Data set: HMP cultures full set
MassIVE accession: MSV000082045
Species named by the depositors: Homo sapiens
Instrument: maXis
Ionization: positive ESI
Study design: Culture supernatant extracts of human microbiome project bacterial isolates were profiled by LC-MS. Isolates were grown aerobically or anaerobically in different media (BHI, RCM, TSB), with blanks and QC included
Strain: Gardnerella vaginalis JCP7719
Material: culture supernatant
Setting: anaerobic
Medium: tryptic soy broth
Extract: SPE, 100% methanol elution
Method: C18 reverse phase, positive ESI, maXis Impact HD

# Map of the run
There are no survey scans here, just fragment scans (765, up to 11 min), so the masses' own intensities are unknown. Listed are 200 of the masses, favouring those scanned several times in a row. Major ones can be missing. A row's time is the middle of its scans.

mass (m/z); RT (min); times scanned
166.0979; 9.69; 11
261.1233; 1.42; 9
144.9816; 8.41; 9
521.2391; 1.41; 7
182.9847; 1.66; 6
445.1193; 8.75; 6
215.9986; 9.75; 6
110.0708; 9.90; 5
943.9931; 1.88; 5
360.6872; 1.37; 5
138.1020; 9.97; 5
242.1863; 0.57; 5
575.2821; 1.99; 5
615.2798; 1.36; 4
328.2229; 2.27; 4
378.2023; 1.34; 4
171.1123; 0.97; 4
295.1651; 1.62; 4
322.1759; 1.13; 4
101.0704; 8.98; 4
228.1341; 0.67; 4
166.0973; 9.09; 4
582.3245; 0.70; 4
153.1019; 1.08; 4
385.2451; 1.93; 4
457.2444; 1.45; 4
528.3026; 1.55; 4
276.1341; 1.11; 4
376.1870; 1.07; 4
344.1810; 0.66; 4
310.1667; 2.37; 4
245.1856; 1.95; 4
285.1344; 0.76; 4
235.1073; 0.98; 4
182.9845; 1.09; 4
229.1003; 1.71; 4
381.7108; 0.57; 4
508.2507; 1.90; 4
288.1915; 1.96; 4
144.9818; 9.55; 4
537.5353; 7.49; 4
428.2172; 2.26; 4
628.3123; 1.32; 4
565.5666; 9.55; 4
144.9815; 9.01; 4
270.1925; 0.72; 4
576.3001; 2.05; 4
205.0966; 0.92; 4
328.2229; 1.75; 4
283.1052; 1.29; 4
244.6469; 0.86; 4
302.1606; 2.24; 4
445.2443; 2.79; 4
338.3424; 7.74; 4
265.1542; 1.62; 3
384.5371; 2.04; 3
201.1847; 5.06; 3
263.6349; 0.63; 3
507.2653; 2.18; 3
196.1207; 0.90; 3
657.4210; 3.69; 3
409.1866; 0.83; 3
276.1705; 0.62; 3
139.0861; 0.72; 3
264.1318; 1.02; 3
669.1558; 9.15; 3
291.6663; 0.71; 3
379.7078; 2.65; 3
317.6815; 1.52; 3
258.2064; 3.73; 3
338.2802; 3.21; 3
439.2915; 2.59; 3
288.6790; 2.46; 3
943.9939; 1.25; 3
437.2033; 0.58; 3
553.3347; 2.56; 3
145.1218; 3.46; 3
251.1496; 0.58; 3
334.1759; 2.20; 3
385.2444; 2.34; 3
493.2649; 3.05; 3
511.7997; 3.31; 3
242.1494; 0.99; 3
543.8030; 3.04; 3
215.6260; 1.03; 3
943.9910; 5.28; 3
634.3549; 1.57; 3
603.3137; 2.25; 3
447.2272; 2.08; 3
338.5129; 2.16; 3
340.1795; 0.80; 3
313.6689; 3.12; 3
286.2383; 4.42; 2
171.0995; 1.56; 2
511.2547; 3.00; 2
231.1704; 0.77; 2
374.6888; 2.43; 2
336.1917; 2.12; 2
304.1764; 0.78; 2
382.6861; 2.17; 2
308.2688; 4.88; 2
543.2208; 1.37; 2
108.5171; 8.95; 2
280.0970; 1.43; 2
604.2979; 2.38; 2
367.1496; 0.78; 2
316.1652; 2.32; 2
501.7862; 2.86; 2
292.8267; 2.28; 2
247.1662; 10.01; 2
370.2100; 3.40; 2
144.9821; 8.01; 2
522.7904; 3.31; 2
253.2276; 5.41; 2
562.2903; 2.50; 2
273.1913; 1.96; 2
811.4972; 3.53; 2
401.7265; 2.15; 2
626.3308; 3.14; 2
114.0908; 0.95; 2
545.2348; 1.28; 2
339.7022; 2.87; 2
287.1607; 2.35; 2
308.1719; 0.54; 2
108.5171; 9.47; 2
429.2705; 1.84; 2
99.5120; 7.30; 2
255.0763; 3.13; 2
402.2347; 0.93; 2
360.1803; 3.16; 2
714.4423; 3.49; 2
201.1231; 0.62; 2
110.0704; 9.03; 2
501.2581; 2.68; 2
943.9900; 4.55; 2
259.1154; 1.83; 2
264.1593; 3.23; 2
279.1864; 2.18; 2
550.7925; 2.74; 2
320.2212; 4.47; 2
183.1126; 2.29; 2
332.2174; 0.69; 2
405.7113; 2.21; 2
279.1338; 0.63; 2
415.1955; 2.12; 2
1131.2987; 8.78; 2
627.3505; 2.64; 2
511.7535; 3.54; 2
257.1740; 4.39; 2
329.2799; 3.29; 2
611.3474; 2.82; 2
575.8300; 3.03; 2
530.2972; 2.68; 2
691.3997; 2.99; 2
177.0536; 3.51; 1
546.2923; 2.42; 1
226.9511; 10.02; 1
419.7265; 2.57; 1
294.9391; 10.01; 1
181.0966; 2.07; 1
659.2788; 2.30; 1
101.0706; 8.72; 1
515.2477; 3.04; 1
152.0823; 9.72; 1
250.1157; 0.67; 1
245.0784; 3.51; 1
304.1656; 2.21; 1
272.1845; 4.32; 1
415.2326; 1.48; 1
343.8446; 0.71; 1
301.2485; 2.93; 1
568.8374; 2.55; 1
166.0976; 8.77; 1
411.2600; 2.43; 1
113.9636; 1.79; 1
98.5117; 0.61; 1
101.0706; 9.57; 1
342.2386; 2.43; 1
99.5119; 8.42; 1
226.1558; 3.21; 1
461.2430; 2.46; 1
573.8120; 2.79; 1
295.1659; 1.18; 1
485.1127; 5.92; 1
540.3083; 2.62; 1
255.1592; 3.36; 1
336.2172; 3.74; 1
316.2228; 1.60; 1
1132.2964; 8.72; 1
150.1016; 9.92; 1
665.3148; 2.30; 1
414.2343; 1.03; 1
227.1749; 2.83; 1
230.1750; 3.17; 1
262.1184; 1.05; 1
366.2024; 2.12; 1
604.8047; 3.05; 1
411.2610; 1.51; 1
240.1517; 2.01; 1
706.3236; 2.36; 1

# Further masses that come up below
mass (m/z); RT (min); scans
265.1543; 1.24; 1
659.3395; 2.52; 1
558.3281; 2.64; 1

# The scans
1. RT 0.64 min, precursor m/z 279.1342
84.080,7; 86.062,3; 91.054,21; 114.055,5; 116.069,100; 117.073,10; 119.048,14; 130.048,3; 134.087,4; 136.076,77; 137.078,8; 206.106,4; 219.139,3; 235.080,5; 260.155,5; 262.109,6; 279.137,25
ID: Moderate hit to tyrosyl-proline, NC(Cc1ccc(O)cc1)C(=O)N1CCCC1C(=O)O; C14H18N2O4 as [M+H]+. The formula is firmer than the structure. (Carboxylic acids and derivatives).
Peak formulas, by exact mass: m/z 84.080 C5H10N+ loss of C9H9NO4; m/z 91.054 C7H7+ loss of C7H12N2O4; m/z 114.055 C5H8NO2+ loss of C9H11NO2; m/z 116.069 C5H10NO2+ loss of C9H9NO2; m/z 119.048 C8H7O+ loss of C6H12N2O3; m/z 136.076 C8H10NO+ loss of C6H9NO3; m/z 262.109 C14H16NO4+ loss of NH3

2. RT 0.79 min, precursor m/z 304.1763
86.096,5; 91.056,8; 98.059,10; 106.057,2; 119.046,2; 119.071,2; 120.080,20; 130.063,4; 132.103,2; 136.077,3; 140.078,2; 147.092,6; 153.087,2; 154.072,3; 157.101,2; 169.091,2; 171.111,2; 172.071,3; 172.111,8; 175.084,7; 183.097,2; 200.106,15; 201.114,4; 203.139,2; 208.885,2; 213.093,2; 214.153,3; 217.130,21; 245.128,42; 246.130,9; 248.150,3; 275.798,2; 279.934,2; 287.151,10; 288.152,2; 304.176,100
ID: [M+H]+ of C15H21N5O2; probably N=C(N)NCCCC1NC(=O)C(Cc2ccccc2)NC1=O or a near isomer. Estimated probability 0.76. Class: Carboxylic acids and derivatives.
Peak formulas, by exact mass: m/z 86.096 C5H12N+; m/z 98.059 C5H8NO+; m/z 120.080 C8H10N+ loss of C7H12N4O2; m/z 147.092 C9H11N2+ loss of C6H11N3O2; m/z 154.072 C5H8N5O+ loss of C10H14O; m/z 157.101 C12H13+ loss of C3H9N5O2; m/z 172.111 C12H14N+ loss of C3H8N4O2; m/z 175.084 C8H9N5+•; m/z 200.106 C13H14NO+ loss of C2H8N4O; m/z 201.114 C11H13N4+ loss of C4H9NO2; m/z 217.130 C11H15N5+•; m/z 245.128 C14H17N2O2+ loss of CH5N3; m/z 248.150 C12H18N5O+ loss of C3H4O; m/z 287.151 C15H19N4O2+ loss of NH3; m/z 304.176 C15H22N5O2+ precursor

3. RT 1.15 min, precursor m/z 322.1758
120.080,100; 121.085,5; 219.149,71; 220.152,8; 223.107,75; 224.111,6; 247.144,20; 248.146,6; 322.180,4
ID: [M+H]+ of C16H23N3O4; probably Val-Phe-Gly, CC(C)C(N)C(=O)NC(Cc1ccccc1)C(=O)NCC(=O)O or a near isomer. Estimated probability 0.79. Class: Polypeptides.
Peak formulas, by exact mass: m/z 120.080 C8H10N+; m/z 219.149 C13H19N2O+ loss of C3H5NO3; m/z 223.107 C11H15N2O3+ loss of C5H9NO; m/z 247.144 C14H19N2O2+ loss of C2H5NO2

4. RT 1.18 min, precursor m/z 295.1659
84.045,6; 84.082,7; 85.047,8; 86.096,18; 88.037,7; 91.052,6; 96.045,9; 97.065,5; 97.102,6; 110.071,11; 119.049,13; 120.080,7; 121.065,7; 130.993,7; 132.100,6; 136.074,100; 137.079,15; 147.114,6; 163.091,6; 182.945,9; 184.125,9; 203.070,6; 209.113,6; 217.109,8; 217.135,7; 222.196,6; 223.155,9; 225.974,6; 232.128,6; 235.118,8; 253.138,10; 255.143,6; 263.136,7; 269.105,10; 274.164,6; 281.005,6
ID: [M+H]+ of C15H22N2O4; probably H-Tyr-Leu-OH, CC(C)CC(NC(=O)C(N)Cc1ccc(O)cc1)C(=O)O or a near isomer. Estimated probability 0.82. Class: Carboxylic acids and derivatives.
Structure candidates for C15H22N2O4 [M+H]+, most likely first: H-Tyr-Leu-OH, CC(C)CC(NC(=O)C(N)Cc1ccc(O)cc1)C(=O)O 0.22; H-Tyr-Ile-OH, CCC(C)C(NC(=O)C(N)Cc1ccc(O)cc1)C(=O)O 0.06; none of these 0.72
Peak formulas, by exact mass: m/z 84.045 C4H6NO+; m/z 86.096 C5H12N+; m/z 96.045 C5H6NO+ loss of C10H17NO3; m/z 97.065 C6H9O+ loss of C9H14N2O3; m/z 97.102 C7H13+ loss of C8H10N2O4; m/z 119.049 C8H7O+ loss of C7H16N2O3; m/z 120.080 C8H10N+ loss of C7H13NO4; m/z 121.065 C8H9O+ loss of C7H14N2O3; m/z 136.074 C8H10NO+ loss of C7H13NO3; m/z 203.070 C12H11O3+

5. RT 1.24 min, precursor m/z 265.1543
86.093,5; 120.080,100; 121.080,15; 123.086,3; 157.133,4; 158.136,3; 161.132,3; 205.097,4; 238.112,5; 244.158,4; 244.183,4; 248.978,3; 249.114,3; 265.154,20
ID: Tentatively Phenylalanylvaline, CC(C)C(NC(=O)C(N)Cc1ccccc1)C(=O)O or a related isomer (C14H20N2O3, [M+H]+). Estimated probability 0.52. Class: Carboxylic acids and derivatives. This scan alone may not settle the call.
Peak formulas, by exact mass: m/z 120.080 C8H10N+ loss of C6H11NO3; m/z 157.133 C8H17N2O+ loss of C6H4O2; m/z 265.154 C14H21N2O3+ precursor

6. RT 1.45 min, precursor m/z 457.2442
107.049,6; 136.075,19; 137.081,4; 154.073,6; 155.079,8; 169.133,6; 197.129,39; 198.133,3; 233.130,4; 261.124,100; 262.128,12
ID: Tentatively Mabetailiamide, CC(C)C1NC(=O)C2CCCN2C(=O)C(Cc2ccc(O)cc2)NC(=O)C2CCCN2C1=O or a related isomer (C24H32N4O5, [M+H]+). Estimated probability 0.60. Class: Carboxylic acids and derivatives.
Peak formulas, by exact mass: m/z 107.049 C7H7O+; m/z 136.075 C8H10NO+; m/z 169.133 C9H17N2O+; m/z 197.129 C10H17N2O2+; m/z 261.124 C14H17N2O3+ loss of C10H16N2O2

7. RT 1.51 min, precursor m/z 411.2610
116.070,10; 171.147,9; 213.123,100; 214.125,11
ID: [M+H]+ of C20H34N4O5; probably CC(C)C(N)C(=O)NC(C(=O)N1CCCC1C(=O)N1CCCC1C(=O)O)C(C)C or a near isomer. Estimated probability 0.78. Class: Polypeptides.
Peak formulas, by exact mass: m/z 116.070 C5H10NO2+; m/z 171.147 C9H19N2O+; m/z 213.123 C10H17N2O3+ loss of C10H18N2O2

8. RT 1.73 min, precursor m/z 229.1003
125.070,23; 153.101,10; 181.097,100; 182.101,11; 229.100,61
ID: Tentatively cyclo(methionylpropyl), CSCCC1NC(=O)C2CCCN2C1=O or a related isomer (C10H16N2O2S, [M+H]+). Estimated probability 0.60.
Peak formulas, by exact mass: m/z 125.070 C6H9N2O+ loss of C4H8OS; m/z 153.101 C8H13N2O+ loss of C2H4OS; m/z 181.097 C9H13N2O2+ loss of CH4S; m/z 229.100 C10H17N2O2S+ precursor

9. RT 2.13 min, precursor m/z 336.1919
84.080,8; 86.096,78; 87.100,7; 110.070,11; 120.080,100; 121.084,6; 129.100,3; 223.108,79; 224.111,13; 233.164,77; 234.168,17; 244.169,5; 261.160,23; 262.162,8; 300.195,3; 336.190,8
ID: Tentatively Leu-Phe-Gly, CC(C)CC(N)C(=O)NC(Cc1ccccc1)C(=O)NCC(=O)O or a related isomer (C17H25N3O4, [M+H]+). Estimated probability 0.52. Class: Polypeptides.
Structure candidates for C17H25N3O4 [M+H]+, most likely first: Leu-Phe-Gly, CC(C)CC(N)C(=O)NC(Cc1ccccc1)C(=O)NCC(=O)O 0.38; Ile-Phe-Gly, CCC(C)C(N)C(=O)NC(Cc1ccccc1)C(=O)NCC(=O)O 0.07; none of these 0.55
Peak formulas, by exact mass: m/z 84.080 C5H10N+; m/z 86.096 C5H12N+; m/z 110.070 C5H8N3+; m/z 120.080 C8H10N+; m/z 223.108 C11H15N2O3+ loss of C6H11NO; m/z 233.164 C14H21N2O+ loss of C3H5NO3; m/z 244.169 C16H22NO+ loss of CH4N2O3; m/z 261.160 C15H21N2O2+ loss of C2H5NO2; m/z 336.190 C17H26N3O4+ precursor

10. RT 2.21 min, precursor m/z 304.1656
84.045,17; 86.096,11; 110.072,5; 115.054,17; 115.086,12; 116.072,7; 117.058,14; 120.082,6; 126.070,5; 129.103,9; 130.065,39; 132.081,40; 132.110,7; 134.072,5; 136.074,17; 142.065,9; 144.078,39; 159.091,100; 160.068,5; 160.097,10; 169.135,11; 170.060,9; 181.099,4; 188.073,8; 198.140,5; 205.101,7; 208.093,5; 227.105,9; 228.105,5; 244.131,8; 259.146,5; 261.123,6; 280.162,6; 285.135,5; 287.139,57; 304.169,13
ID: Tentatively tryptophylvaline, CC(C)C(NC(=O)C(N)Cc1c[nH]c2ccccc12)C(=O)O or a related isomer (C16H21N3O3, [M+H]+). Estimated probability 0.53. Class: Carboxylic acids and derivatives.
Peak formulas, by exact mass: m/z 84.045 C4H6NO+; m/z 86.096 C5H12N+; m/z 110.072 C5H8N3+ loss of C11H14O3; m/z 115.054 C9H7+ loss of C7H15N3O3; m/z 115.086 C5H11N2O+ loss of C11H11NO2; m/z 117.058 C8H7N+•; m/z 130.065 C9H8N+ loss of C7H14N2O3; m/z 132.081 C9H10N+ loss of C7H12N2O3; m/z 134.072 C7H8N3+ loss of C9H14O3; m/z 136.074 C8H10NO+ loss of C8H12N2O2; m/z 142.065 C10H8N+ loss of C6H14N2O3; m/z 159.091 C10H11N2+ loss of C6H11NO3; m/z 170.060 C11H8NO+ loss of C5H14N2O2; m/z 227.105 C15H15O2+ loss of CH7N3O; m/z 244.131 C15H18NO2+ loss of CH4N2O; m/z 261.123 C14H17N2O3+ loss of C2H5N; m/z 287.139 C16H19N2O3+ loss of NH3

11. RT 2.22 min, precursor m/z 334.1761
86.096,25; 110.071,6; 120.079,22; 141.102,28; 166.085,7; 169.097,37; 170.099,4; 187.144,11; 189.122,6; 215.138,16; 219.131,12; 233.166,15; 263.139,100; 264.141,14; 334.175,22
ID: [M+H]+ of C17H23N3O4; probably Ala-Pro-Phe, CC(N)C(=O)N1CCCC1C(=O)NC(Cc1ccccc1)C(=O)O or a near isomer. Estimated probability 0.73. Class: Polypeptides.
Peak formulas, by exact mass: m/z 86.096 C5H12N+; m/z 110.071 C5H8N3+; m/z 120.079 C8H10N+; m/z 141.102 C7H13N2O+ loss of C10H11NO3; m/z 166.085 C9H12NO2+ loss of C8H12N2O2; m/z 169.097 C8H13N2O2+ loss of C9H11NO2; m/z 187.144 C9H19N2O2+ loss of C8H5NO2; m/z 189.122 C8H17N2O3+ loss of C9H7NO; m/z 215.138 C10H19N2O3+ loss of C7H5NO; m/z 233.166 C14H21N2O+ loss of C3H3NO3; m/z 263.139 C14H19N2O3+ loss of C3H5NO; m/z 334.175 C17H24N3O4+ precursor

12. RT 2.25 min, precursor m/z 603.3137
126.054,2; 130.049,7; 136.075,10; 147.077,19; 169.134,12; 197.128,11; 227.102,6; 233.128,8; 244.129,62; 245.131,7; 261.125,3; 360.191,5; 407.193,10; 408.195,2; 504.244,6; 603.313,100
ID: [M+H]+ of C29H42N6O8; probably CC(C)C(N)C(=O)N1CCCC1C(=O)NC(Cc1ccc(O)cc1)C(=O)N1CCCC1C(=O)NC(CCC(N)=O)C(=O)O or a near isomer. Estimated probability 0.78. Class: Polypeptides.
Peak formulas, by exact mass: m/z 130.049 C5H8NO3+; m/z 136.075 C8H10NO+; m/z 147.077 C5H11N2O3+; m/z 169.134 C9H17N2O+; m/z 197.128 C10H17N2O2+; m/z 227.102 C10H15N2O4+; m/z 233.128 C13H17N2O2+; m/z 244.129 C10H18N3O4+; m/z 360.191 C19H26N3O4+; m/z 504.244 C24H34N5O7+ loss of C5H9NO; m/z 603.313 C29H43N6O8+ precursor

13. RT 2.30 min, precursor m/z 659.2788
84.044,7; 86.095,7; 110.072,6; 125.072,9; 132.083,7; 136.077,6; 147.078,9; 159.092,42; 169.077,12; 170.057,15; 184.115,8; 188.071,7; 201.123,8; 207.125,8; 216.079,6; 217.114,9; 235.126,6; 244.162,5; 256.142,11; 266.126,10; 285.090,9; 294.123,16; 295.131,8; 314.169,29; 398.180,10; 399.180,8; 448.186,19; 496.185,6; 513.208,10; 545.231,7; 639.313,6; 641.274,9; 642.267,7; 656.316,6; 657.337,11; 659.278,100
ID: Tentatively NC(=O)CCC(NC(=O)C(CC(=O)O)NC(=O)C(Cc1c[nH]c2ccccc12)NC(=O)C1CCCN1C(=O)C(N)CC(N)=O)C(=O)O or a related isomer (C29H38N8O10, [M+H]+). Estimated probability 0.68. Class: Polypeptides.
Peak formulas, by exact mass: m/z 84.044 C4H6NO+; m/z 86.095 C5H12N+; m/z 147.078 C8H9N3+•; m/z 159.092 C10H11N2+; m/z 188.071 C11H10NO2+; m/z 201.123 C9H17N2O3+; m/z 216.079 C16H10N+; m/z 294.123 C17H16N3O2+; m/z 314.169 C14H24N3O5+; m/z 659.278 C29H39N8O10+ precursor

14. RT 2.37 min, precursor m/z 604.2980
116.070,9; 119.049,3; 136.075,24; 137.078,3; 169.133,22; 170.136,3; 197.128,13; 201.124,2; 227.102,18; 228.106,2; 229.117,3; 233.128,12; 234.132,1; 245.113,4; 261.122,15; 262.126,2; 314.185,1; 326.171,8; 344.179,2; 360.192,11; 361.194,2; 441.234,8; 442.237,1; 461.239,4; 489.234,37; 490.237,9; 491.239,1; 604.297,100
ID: [M+H]+ of C29H41N5O9; probably beta-casochemotide-1, CC(C)C(NC(=O)C1CCCN1C(=O)C(N)Cc1ccc(O)cc1)C(=O)NC(CCC(=O)O)C(=O)N1CCCC1C(=O)O or a near isomer. Estimated probability 0.78. Class: Polypeptides.
Peak formulas, by exact mass: m/z 116.070 C5H10NO2+; m/z 119.049 C8H7O+; m/z 136.075 C8H10NO+; m/z 169.133 C9H17N2O+; m/z 197.128 C10H17N2O2+; m/z 201.124 C9H17N2O3+; m/z 227.102 C10H15N2O4+; m/z 229.117 C10H17N2O4+; m/z 233.128 C13H17N2O2+; m/z 245.113 C10H17N2O5+; m/z 261.122 C14H17N2O3+; m/z 326.171 C15H24N3O5+; m/z 360.192 C19H26N3O4+; m/z 489.234 C24H33N4O7+ loss of C5H9NO2; m/z 604.297 C29H42N5O9+ precursor

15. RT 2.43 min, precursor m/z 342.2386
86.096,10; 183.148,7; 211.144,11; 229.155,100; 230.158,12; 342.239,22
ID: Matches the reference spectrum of diprotin A. Formula C17H31N3O4, ion [M+H]+, structure CCC(C)C(N)C(=O)N1CCCC1C(=O)NC(C(=O)O)C(C)CC. Regioisomers cannot be ruled out by MS2. Class: Carboxylic acids and derivatives.
Peak formulas, by exact mass: m/z 86.096 C5H12N+; m/z 183.148 C10H19N2O+ loss of C7H13NO3; m/z 211.144 C11H19N2O2+ loss of C6H13NO2; m/z 229.155 C11H21N2O3+ loss of C6H11NO; m/z 342.239 C17H32N3O4+ precursor

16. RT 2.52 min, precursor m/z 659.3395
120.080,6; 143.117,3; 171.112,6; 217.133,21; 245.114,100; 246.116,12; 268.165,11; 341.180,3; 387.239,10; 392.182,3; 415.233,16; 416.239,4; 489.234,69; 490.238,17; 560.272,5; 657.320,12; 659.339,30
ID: [M+H]+ of C32H46N6O9; probably CC(NC(=O)C(N)C(C)C)C(=O)N1CCCC1C(=O)NC(Cc1ccccc1)C(=O)N1CCCC1C(=O)NC(CCC(=O)O)C(=O)O or a near isomer. Estimated probability 0.79. Class: Carboxylic acids and derivatives.
Peak formulas, by exact mass: m/z 120.080 C8H10N+; m/z 171.112 C8H15N2O2+; m/z 217.133 C13H17N2O+; m/z 268.165 C13H22N3O3+; m/z 560.272 C27H38N5O8+ loss of C5H9NO; m/z 659.339 C32H47N6O9+ precursor

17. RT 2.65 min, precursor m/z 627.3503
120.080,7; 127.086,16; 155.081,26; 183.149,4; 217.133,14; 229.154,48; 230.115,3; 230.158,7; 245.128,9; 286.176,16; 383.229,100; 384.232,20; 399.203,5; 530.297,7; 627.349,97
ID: [M+H]+ of C32H46N6O7; probably Isoleucine, L-prolyl-phenylalanyl-prolylglycyl-prolyl-, CCC(C)C(NC(=O)C1CCCN1C(=O)CNC(=O)C1CCCN1C(=O)C(Cc1ccccc1)NC(=O)C1CCCN1)C(=O)O or a near isomer. Estimated probability 0.71. Class: Polypeptides.
Peak formulas, by exact mass: m/z 120.080 C8H10N+; m/z 127.086 C6H11N2O+; m/z 155.081 C7H11N2O2+; m/z 183.149 C10H19N2O+; m/z 217.133 C13H17N2O+; m/z 229.154 C11H21N2O3+; m/z 245.128 C14H17N2O2+; m/z 286.176 C13H24N3O4+; m/z 383.229 C18H31N4O5+; m/z 399.203 C21H27N4O4+; m/z 530.297 C27H40N5O6+ loss of C5H7NO; m/z 627.349 C32H47N6O7+ precursor

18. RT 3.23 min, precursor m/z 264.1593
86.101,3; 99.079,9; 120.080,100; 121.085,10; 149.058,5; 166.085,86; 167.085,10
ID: Phe-C6:0, C15H21NO3, [M+H]+, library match (level 2). SMILES c1ccccc1CC(NC(=O)CCCCC)C(=O)O.
Peak formulas, by exact mass: m/z 99.079 C6H11O+ loss of C9H11NO2; m/z 120.080 C8H10N+ phenylalanine immonium; m/z 149.058 C9H9O2+ loss of C6H13NO; m/z 166.085 C9H12NO2+ loss of C6H10O; m/z 167.085 C13H11+

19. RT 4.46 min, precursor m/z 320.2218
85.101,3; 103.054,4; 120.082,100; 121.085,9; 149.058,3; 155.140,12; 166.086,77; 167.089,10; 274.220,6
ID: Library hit: Phe-C10:0; C19H29NO3; [M+H]+; CCCCCCCCCC(=O)NC(Cc1ccccc1)C(=O)O.
Peak formulas, by exact mass: m/z 85.101 C6H13+; m/z 103.054 C8H7+; m/z 120.082 C8H10N+ phenylalanine immonium; m/z 149.058 C9H9O2+ loss of C10H21NO; m/z 166.086 C9H12NO2+ loss of C10H18O

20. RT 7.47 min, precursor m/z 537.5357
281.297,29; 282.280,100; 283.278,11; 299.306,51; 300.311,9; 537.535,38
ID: Tentatively N-[2-(hexadecanoylamino)ethyl]hexadecanamide, CCCCCCCCCCCCCCCC(=O)NCCNC(=O)CCCCCCCCCCCCCCC or a related isomer (C34H68N2O2, [M+H]+). Estimated probability 0.66. Class: Fatty Acyls.
Peak formulas, by exact mass: m/z 282.280 C18H36NO+; m/z 299.306 C18H39N2O+; m/z 537.535 C34H69N2O2+ precursor

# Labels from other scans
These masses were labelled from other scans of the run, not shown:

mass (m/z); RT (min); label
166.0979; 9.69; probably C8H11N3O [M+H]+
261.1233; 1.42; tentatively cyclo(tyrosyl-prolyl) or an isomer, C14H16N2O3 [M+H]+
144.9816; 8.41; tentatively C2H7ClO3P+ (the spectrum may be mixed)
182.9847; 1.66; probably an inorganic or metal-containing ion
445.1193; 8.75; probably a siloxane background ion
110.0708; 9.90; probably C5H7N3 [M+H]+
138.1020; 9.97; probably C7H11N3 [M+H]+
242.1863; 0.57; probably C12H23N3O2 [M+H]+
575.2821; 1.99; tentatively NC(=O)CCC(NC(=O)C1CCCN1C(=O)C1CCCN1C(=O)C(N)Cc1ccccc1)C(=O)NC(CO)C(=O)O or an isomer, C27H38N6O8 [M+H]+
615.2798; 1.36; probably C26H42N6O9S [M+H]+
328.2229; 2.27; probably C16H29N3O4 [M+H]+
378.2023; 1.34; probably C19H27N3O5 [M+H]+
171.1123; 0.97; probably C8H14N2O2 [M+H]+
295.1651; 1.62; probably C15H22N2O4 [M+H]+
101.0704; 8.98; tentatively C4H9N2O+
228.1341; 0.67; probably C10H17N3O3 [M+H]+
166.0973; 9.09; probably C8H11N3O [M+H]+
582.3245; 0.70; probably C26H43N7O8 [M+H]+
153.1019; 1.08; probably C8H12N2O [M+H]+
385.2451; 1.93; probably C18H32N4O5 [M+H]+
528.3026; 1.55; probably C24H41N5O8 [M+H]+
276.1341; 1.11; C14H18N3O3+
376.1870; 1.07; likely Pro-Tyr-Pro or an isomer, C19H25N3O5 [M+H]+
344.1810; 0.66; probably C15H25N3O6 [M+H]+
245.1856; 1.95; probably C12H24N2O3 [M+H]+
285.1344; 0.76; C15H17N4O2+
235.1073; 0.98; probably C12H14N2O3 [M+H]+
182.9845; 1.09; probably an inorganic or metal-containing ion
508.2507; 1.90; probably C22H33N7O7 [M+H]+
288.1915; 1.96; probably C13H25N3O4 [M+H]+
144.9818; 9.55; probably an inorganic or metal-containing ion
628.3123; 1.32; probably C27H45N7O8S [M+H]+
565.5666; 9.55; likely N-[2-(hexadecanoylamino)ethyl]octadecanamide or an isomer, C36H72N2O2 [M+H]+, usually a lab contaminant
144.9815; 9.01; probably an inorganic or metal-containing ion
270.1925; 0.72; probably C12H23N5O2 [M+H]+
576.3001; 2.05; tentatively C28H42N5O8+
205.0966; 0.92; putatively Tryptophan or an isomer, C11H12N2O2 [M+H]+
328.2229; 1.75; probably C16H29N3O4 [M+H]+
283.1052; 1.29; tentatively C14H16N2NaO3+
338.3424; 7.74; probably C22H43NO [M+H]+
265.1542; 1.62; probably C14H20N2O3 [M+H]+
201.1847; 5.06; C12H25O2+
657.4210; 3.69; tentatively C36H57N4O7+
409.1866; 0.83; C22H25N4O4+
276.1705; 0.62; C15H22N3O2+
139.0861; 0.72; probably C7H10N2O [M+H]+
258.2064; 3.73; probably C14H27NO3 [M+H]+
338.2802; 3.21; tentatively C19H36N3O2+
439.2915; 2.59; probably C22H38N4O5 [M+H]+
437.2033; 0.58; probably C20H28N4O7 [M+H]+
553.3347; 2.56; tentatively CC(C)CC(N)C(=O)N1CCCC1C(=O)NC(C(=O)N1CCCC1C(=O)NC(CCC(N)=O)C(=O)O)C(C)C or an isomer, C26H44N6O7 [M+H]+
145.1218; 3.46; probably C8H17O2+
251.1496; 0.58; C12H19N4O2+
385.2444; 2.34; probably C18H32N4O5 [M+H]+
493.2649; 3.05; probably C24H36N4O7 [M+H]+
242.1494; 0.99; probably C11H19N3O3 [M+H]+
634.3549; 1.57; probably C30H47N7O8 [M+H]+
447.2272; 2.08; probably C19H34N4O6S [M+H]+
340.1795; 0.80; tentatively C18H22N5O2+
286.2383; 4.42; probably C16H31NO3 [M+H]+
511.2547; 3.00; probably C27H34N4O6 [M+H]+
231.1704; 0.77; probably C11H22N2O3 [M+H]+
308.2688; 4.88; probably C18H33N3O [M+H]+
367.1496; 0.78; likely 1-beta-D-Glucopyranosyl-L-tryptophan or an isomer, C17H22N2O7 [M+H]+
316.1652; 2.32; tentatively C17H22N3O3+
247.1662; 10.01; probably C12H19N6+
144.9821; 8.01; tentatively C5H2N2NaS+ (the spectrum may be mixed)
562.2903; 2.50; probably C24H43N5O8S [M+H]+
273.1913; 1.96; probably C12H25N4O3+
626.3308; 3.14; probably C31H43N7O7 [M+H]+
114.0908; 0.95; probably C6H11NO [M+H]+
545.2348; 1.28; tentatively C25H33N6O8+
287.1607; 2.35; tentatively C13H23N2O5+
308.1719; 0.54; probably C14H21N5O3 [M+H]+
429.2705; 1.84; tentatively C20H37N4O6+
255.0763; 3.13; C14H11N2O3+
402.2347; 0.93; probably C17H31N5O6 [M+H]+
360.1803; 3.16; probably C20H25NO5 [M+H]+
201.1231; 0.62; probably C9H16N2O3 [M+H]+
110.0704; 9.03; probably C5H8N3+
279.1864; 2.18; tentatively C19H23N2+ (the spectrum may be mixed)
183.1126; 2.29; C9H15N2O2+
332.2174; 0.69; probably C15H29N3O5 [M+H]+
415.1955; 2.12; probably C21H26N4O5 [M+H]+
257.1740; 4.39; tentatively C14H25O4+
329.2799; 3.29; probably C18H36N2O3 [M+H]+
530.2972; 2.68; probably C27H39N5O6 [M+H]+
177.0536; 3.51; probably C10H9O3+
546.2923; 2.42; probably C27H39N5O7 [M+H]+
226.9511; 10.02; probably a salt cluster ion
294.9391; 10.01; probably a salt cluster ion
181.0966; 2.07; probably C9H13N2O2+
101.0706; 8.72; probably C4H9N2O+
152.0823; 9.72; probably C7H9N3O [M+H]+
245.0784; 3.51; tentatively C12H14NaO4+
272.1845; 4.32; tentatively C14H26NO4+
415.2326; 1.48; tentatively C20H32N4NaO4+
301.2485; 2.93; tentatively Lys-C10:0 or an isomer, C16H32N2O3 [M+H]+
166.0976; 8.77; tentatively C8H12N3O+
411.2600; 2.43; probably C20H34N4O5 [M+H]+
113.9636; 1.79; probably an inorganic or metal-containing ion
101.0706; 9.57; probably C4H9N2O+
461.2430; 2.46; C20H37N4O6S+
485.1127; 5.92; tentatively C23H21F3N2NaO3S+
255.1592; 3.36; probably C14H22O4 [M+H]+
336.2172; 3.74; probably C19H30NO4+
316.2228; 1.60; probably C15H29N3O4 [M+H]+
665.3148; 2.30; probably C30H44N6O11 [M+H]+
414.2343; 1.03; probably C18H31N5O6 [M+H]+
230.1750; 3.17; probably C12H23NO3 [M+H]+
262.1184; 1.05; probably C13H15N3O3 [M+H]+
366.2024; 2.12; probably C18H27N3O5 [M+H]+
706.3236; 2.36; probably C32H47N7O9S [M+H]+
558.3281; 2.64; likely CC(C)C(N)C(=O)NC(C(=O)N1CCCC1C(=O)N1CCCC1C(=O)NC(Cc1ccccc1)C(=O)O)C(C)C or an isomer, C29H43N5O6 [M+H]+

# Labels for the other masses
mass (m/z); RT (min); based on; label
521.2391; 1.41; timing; probably [2M+H]+ of the molecule that gives 261.1233 (tentatively cyclo(tyrosyl-prolyl) or an isomer)
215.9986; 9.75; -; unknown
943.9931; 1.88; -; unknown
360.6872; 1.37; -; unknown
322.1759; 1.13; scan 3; likely Val-Phe-Gly or an isomer, C16H23N3O4 [M+H]+
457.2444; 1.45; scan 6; tentatively Mabetailiamide or an isomer, C24H32N4O5 [M+H]+
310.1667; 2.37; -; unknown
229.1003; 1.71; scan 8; tentatively cyclo(methionylpropyl) or an isomer, C10H16N2O2S [M+H]+
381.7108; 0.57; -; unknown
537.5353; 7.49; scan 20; tentatively N-[2-(hexadecanoylamino)ethyl]hexadecanamide or an isomer, C34H68N2O2 [M+H]+, usually a lab contaminant
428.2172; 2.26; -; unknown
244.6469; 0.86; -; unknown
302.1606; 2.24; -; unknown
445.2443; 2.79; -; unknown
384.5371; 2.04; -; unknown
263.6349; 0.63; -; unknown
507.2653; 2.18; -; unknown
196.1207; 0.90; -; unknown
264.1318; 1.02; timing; probably [M+Na]+ of the molecule that gives 242.1494 (C11H19N3O3)
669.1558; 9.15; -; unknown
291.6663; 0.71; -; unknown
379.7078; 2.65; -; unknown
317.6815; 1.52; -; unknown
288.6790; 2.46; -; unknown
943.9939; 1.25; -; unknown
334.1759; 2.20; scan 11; likely Ala-Pro-Phe or an isomer, C17H23N3O4 [M+H]+
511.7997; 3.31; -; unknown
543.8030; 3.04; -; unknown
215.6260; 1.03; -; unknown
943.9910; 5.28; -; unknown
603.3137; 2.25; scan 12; likely CC(C)C(N)C(=O)N1CCCC1C(=O)NC(Cc1ccc(O)cc1)C(=O)N1CCCC1C(=O)NC(CCC(N)=O)C(=O)O or an isomer, C29H42N6O8 [M+H]+
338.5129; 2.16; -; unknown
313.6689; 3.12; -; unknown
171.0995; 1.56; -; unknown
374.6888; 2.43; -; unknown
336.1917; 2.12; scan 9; tentatively Leu-Phe-Gly or an isomer, C17H25N3O4 [M+H]+
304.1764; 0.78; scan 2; likely N=C(N)NCCCC1NC(=O)C(Cc2ccccc2)NC1=O or an isomer, C15H21N5O2 [M+H]+
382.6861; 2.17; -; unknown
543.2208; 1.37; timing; probably [2M+Na]+ of the molecule that gives 261.1233 (tentatively cyclo(tyrosyl-prolyl) or an isomer)
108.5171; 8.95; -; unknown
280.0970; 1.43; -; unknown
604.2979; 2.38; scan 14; likely beta-casochemotide-1 or an isomer, C29H41N5O9 [M+H]+
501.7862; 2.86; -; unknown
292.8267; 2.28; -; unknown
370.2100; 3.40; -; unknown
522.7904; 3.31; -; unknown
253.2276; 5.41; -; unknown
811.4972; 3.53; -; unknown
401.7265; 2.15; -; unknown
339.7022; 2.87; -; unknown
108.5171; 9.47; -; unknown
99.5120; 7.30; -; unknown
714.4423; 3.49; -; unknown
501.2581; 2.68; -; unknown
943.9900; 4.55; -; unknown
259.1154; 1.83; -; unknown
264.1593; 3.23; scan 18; putatively Phe-C6:0, C15H21NO3 [M+H]+
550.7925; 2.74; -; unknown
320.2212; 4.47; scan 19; putatively Phe-C10:0, C19H29NO3 [M+H]+
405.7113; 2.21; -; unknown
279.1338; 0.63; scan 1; tentatively tyrosyl-proline or an isomer, C14H18N2O4 [M+H]+
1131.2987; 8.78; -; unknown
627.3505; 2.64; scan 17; likely Isoleucine, L-prolyl-phenylalanyl-prolylglycyl-prolyl- or an isomer, C32H46N6O7 [M+H]+
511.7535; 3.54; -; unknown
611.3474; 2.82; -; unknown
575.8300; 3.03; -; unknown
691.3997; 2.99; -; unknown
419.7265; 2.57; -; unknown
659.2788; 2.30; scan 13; tentatively NC(=O)CCC(NC(=O)C(CC(=O)O)NC(=O)C(Cc1c[nH]c2ccccc12)NC(=O)C1CCCN1C(=O)C(N)CC(N)=O)C(=O)O or an isomer, C29H38N8O10 [M+H]+
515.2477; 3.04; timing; probably [M+Na]+ of the molecule that gives 493.2649 (C24H36N4O7)
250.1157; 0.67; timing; probably [M+Na]+ of the molecule that gives 228.1341 (C10H17N3O3)
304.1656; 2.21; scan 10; tentatively tryptophylvaline or an isomer, C16H21N3O3 [M+H]+
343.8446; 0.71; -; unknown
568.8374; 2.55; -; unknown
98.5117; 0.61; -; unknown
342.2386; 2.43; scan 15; putatively diprotin A or an isomer, C17H31N3O4 [M+H]+
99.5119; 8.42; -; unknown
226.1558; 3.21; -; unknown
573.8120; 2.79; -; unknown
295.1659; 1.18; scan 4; likely H-Tyr-Leu-OH or an isomer, C15H22N2O4 [M+H]+
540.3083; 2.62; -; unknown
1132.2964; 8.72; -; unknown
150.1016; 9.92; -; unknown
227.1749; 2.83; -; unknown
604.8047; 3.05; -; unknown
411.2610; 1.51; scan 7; likely CC(C)C(N)C(=O)NC(C(=O)N1CCCC1C(=O)N1CCCC1C(=O)O)C(C)C or an isomer, C20H34N4O5 [M+H]+
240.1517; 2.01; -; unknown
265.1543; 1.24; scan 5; tentatively Phenylalanylvaline or an isomer, C14H20N2O3 [M+H]+
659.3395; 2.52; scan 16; likely CC(NC(=O)C(N)C(C)C)C(=O)N1CCCC1C(=O)NC(Cc1ccccc1)C(=O)N1CCCC1C(=O)NC(CCC(=O)O)C(=O)O or an isomer, C32H46N6O9 [M+H]+

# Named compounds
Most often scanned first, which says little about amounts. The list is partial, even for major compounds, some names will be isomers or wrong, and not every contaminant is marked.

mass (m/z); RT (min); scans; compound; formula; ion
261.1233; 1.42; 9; tentatively cyclo(tyrosyl-prolyl) or an isomer; C14H16N2O3; [M+H]+
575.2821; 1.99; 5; tentatively NC(=O)CCC(NC(=O)C1CCCN1C(=O)C1CCCN1C(=O)C(N)Cc1ccccc1)C(=O)NC(CO)C(=O)O or an isomer; C27H38N6O8; [M+H]+
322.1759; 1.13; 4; likely Val-Phe-Gly or an isomer; C16H23N3O4; [M+H]+
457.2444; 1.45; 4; tentatively Mabetailiamide or an isomer; C24H32N4O5; [M+H]+
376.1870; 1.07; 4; likely Pro-Tyr-Pro or an isomer; C19H25N3O5; [M+H]+
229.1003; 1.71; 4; tentatively cyclo(methionylpropyl) or an isomer; C10H16N2O2S; [M+H]+
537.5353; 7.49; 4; tentatively N-[2-(hexadecanoylamino)ethyl]hexadecanamide or an isomer, usually a lab contaminant; C34H68N2O2; [M+H]+
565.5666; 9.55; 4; likely N-[2-(hexadecanoylamino)ethyl]octadecanamide or an isomer, usually a lab contaminant; C36H72N2O2; [M+H]+
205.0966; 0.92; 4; putatively Tryptophan or an isomer; C11H12N2O2; [M+H]+
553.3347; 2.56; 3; tentatively CC(C)CC(N)C(=O)N1CCCC1C(=O)NC(C(=O)N1CCCC1C(=O)NC(CCC(N)=O)C(=O)O)C(C)C or an isomer; C26H44N6O7; [M+H]+
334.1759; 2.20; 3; likely Ala-Pro-Phe or an isomer; C17H23N3O4; [M+H]+
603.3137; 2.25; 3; likely CC(C)C(N)C(=O)N1CCCC1C(=O)NC(Cc1ccc(O)cc1)C(=O)N1CCCC1C(=O)NC(CCC(N)=O)C(=O)O or an isomer; C29H42N6O8; [M+H]+
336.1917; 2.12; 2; tentatively Leu-Phe-Gly or an isomer; C17H25N3O4; [M+H]+
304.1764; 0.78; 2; likely N=C(N)NCCCC1NC(=O)C(Cc2ccccc2)NC1=O or an isomer; C15H21N5O2; [M+H]+
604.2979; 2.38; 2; likely beta-casochemotide-1 or an isomer; C29H41N5O9; [M+H]+
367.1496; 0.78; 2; likely 1-beta-D-Glucopyranosyl-L-tryptophan or an isomer; C17H22N2O7; [M+H]+
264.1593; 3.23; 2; putatively Phe-C6:0; C15H21NO3; [M+H]+
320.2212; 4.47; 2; putatively Phe-C10:0; C19H29NO3; [M+H]+
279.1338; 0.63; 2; tentatively tyrosyl-proline or an isomer; C14H18N2O4; [M+H]+
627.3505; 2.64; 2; likely Isoleucine, L-prolyl-phenylalanyl-prolylglycyl-prolyl- or an isomer; C32H46N6O7; [M+H]+
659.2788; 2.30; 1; tentatively NC(=O)CCC(NC(=O)C(CC(=O)O)NC(=O)C(Cc1c[nH]c2ccccc12)NC(=O)C1CCCN1C(=O)C(N)CC(N)=O)C(=O)O or an isomer; C29H38N8O10; [M+H]+
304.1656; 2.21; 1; tentatively tryptophylvaline or an isomer; C16H21N3O3; [M+H]+
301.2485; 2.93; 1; tentatively Lys-C10:0 or an isomer; C16H32N2O3; [M+H]+
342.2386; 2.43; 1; putatively diprotin A or an isomer; C17H31N3O4; [M+H]+
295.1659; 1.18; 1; likely H-Tyr-Leu-OH or an isomer; C15H22N2O4; [M+H]+
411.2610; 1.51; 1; likely CC(C)C(N)C(=O)NC(C(=O)N1CCCC1C(=O)N1CCCC1C(=O)O)C(C)C or an isomer; C20H34N4O5; [M+H]+
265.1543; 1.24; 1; tentatively Phenylalanylvaline or an isomer; C14H20N2O3; [M+H]+
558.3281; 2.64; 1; likely CC(C)C(N)C(=O)NC(C(=O)N1CCCC1C(=O)N1CCCC1C(=O)NC(Cc1ccccc1)C(=O)O)C(C)C or an isomer; C29H43N5O6; [M+H]+
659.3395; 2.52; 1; likely CC(NC(=O)C(N)C(C)C)C(=O)N1CCCC1C(=O)NC(Cc1ccccc1)C(=O)N1CCCC1C(=O)NC(CCC(=O)O)C(=O)O or an isomer; C32H46N6O9; [M+H]+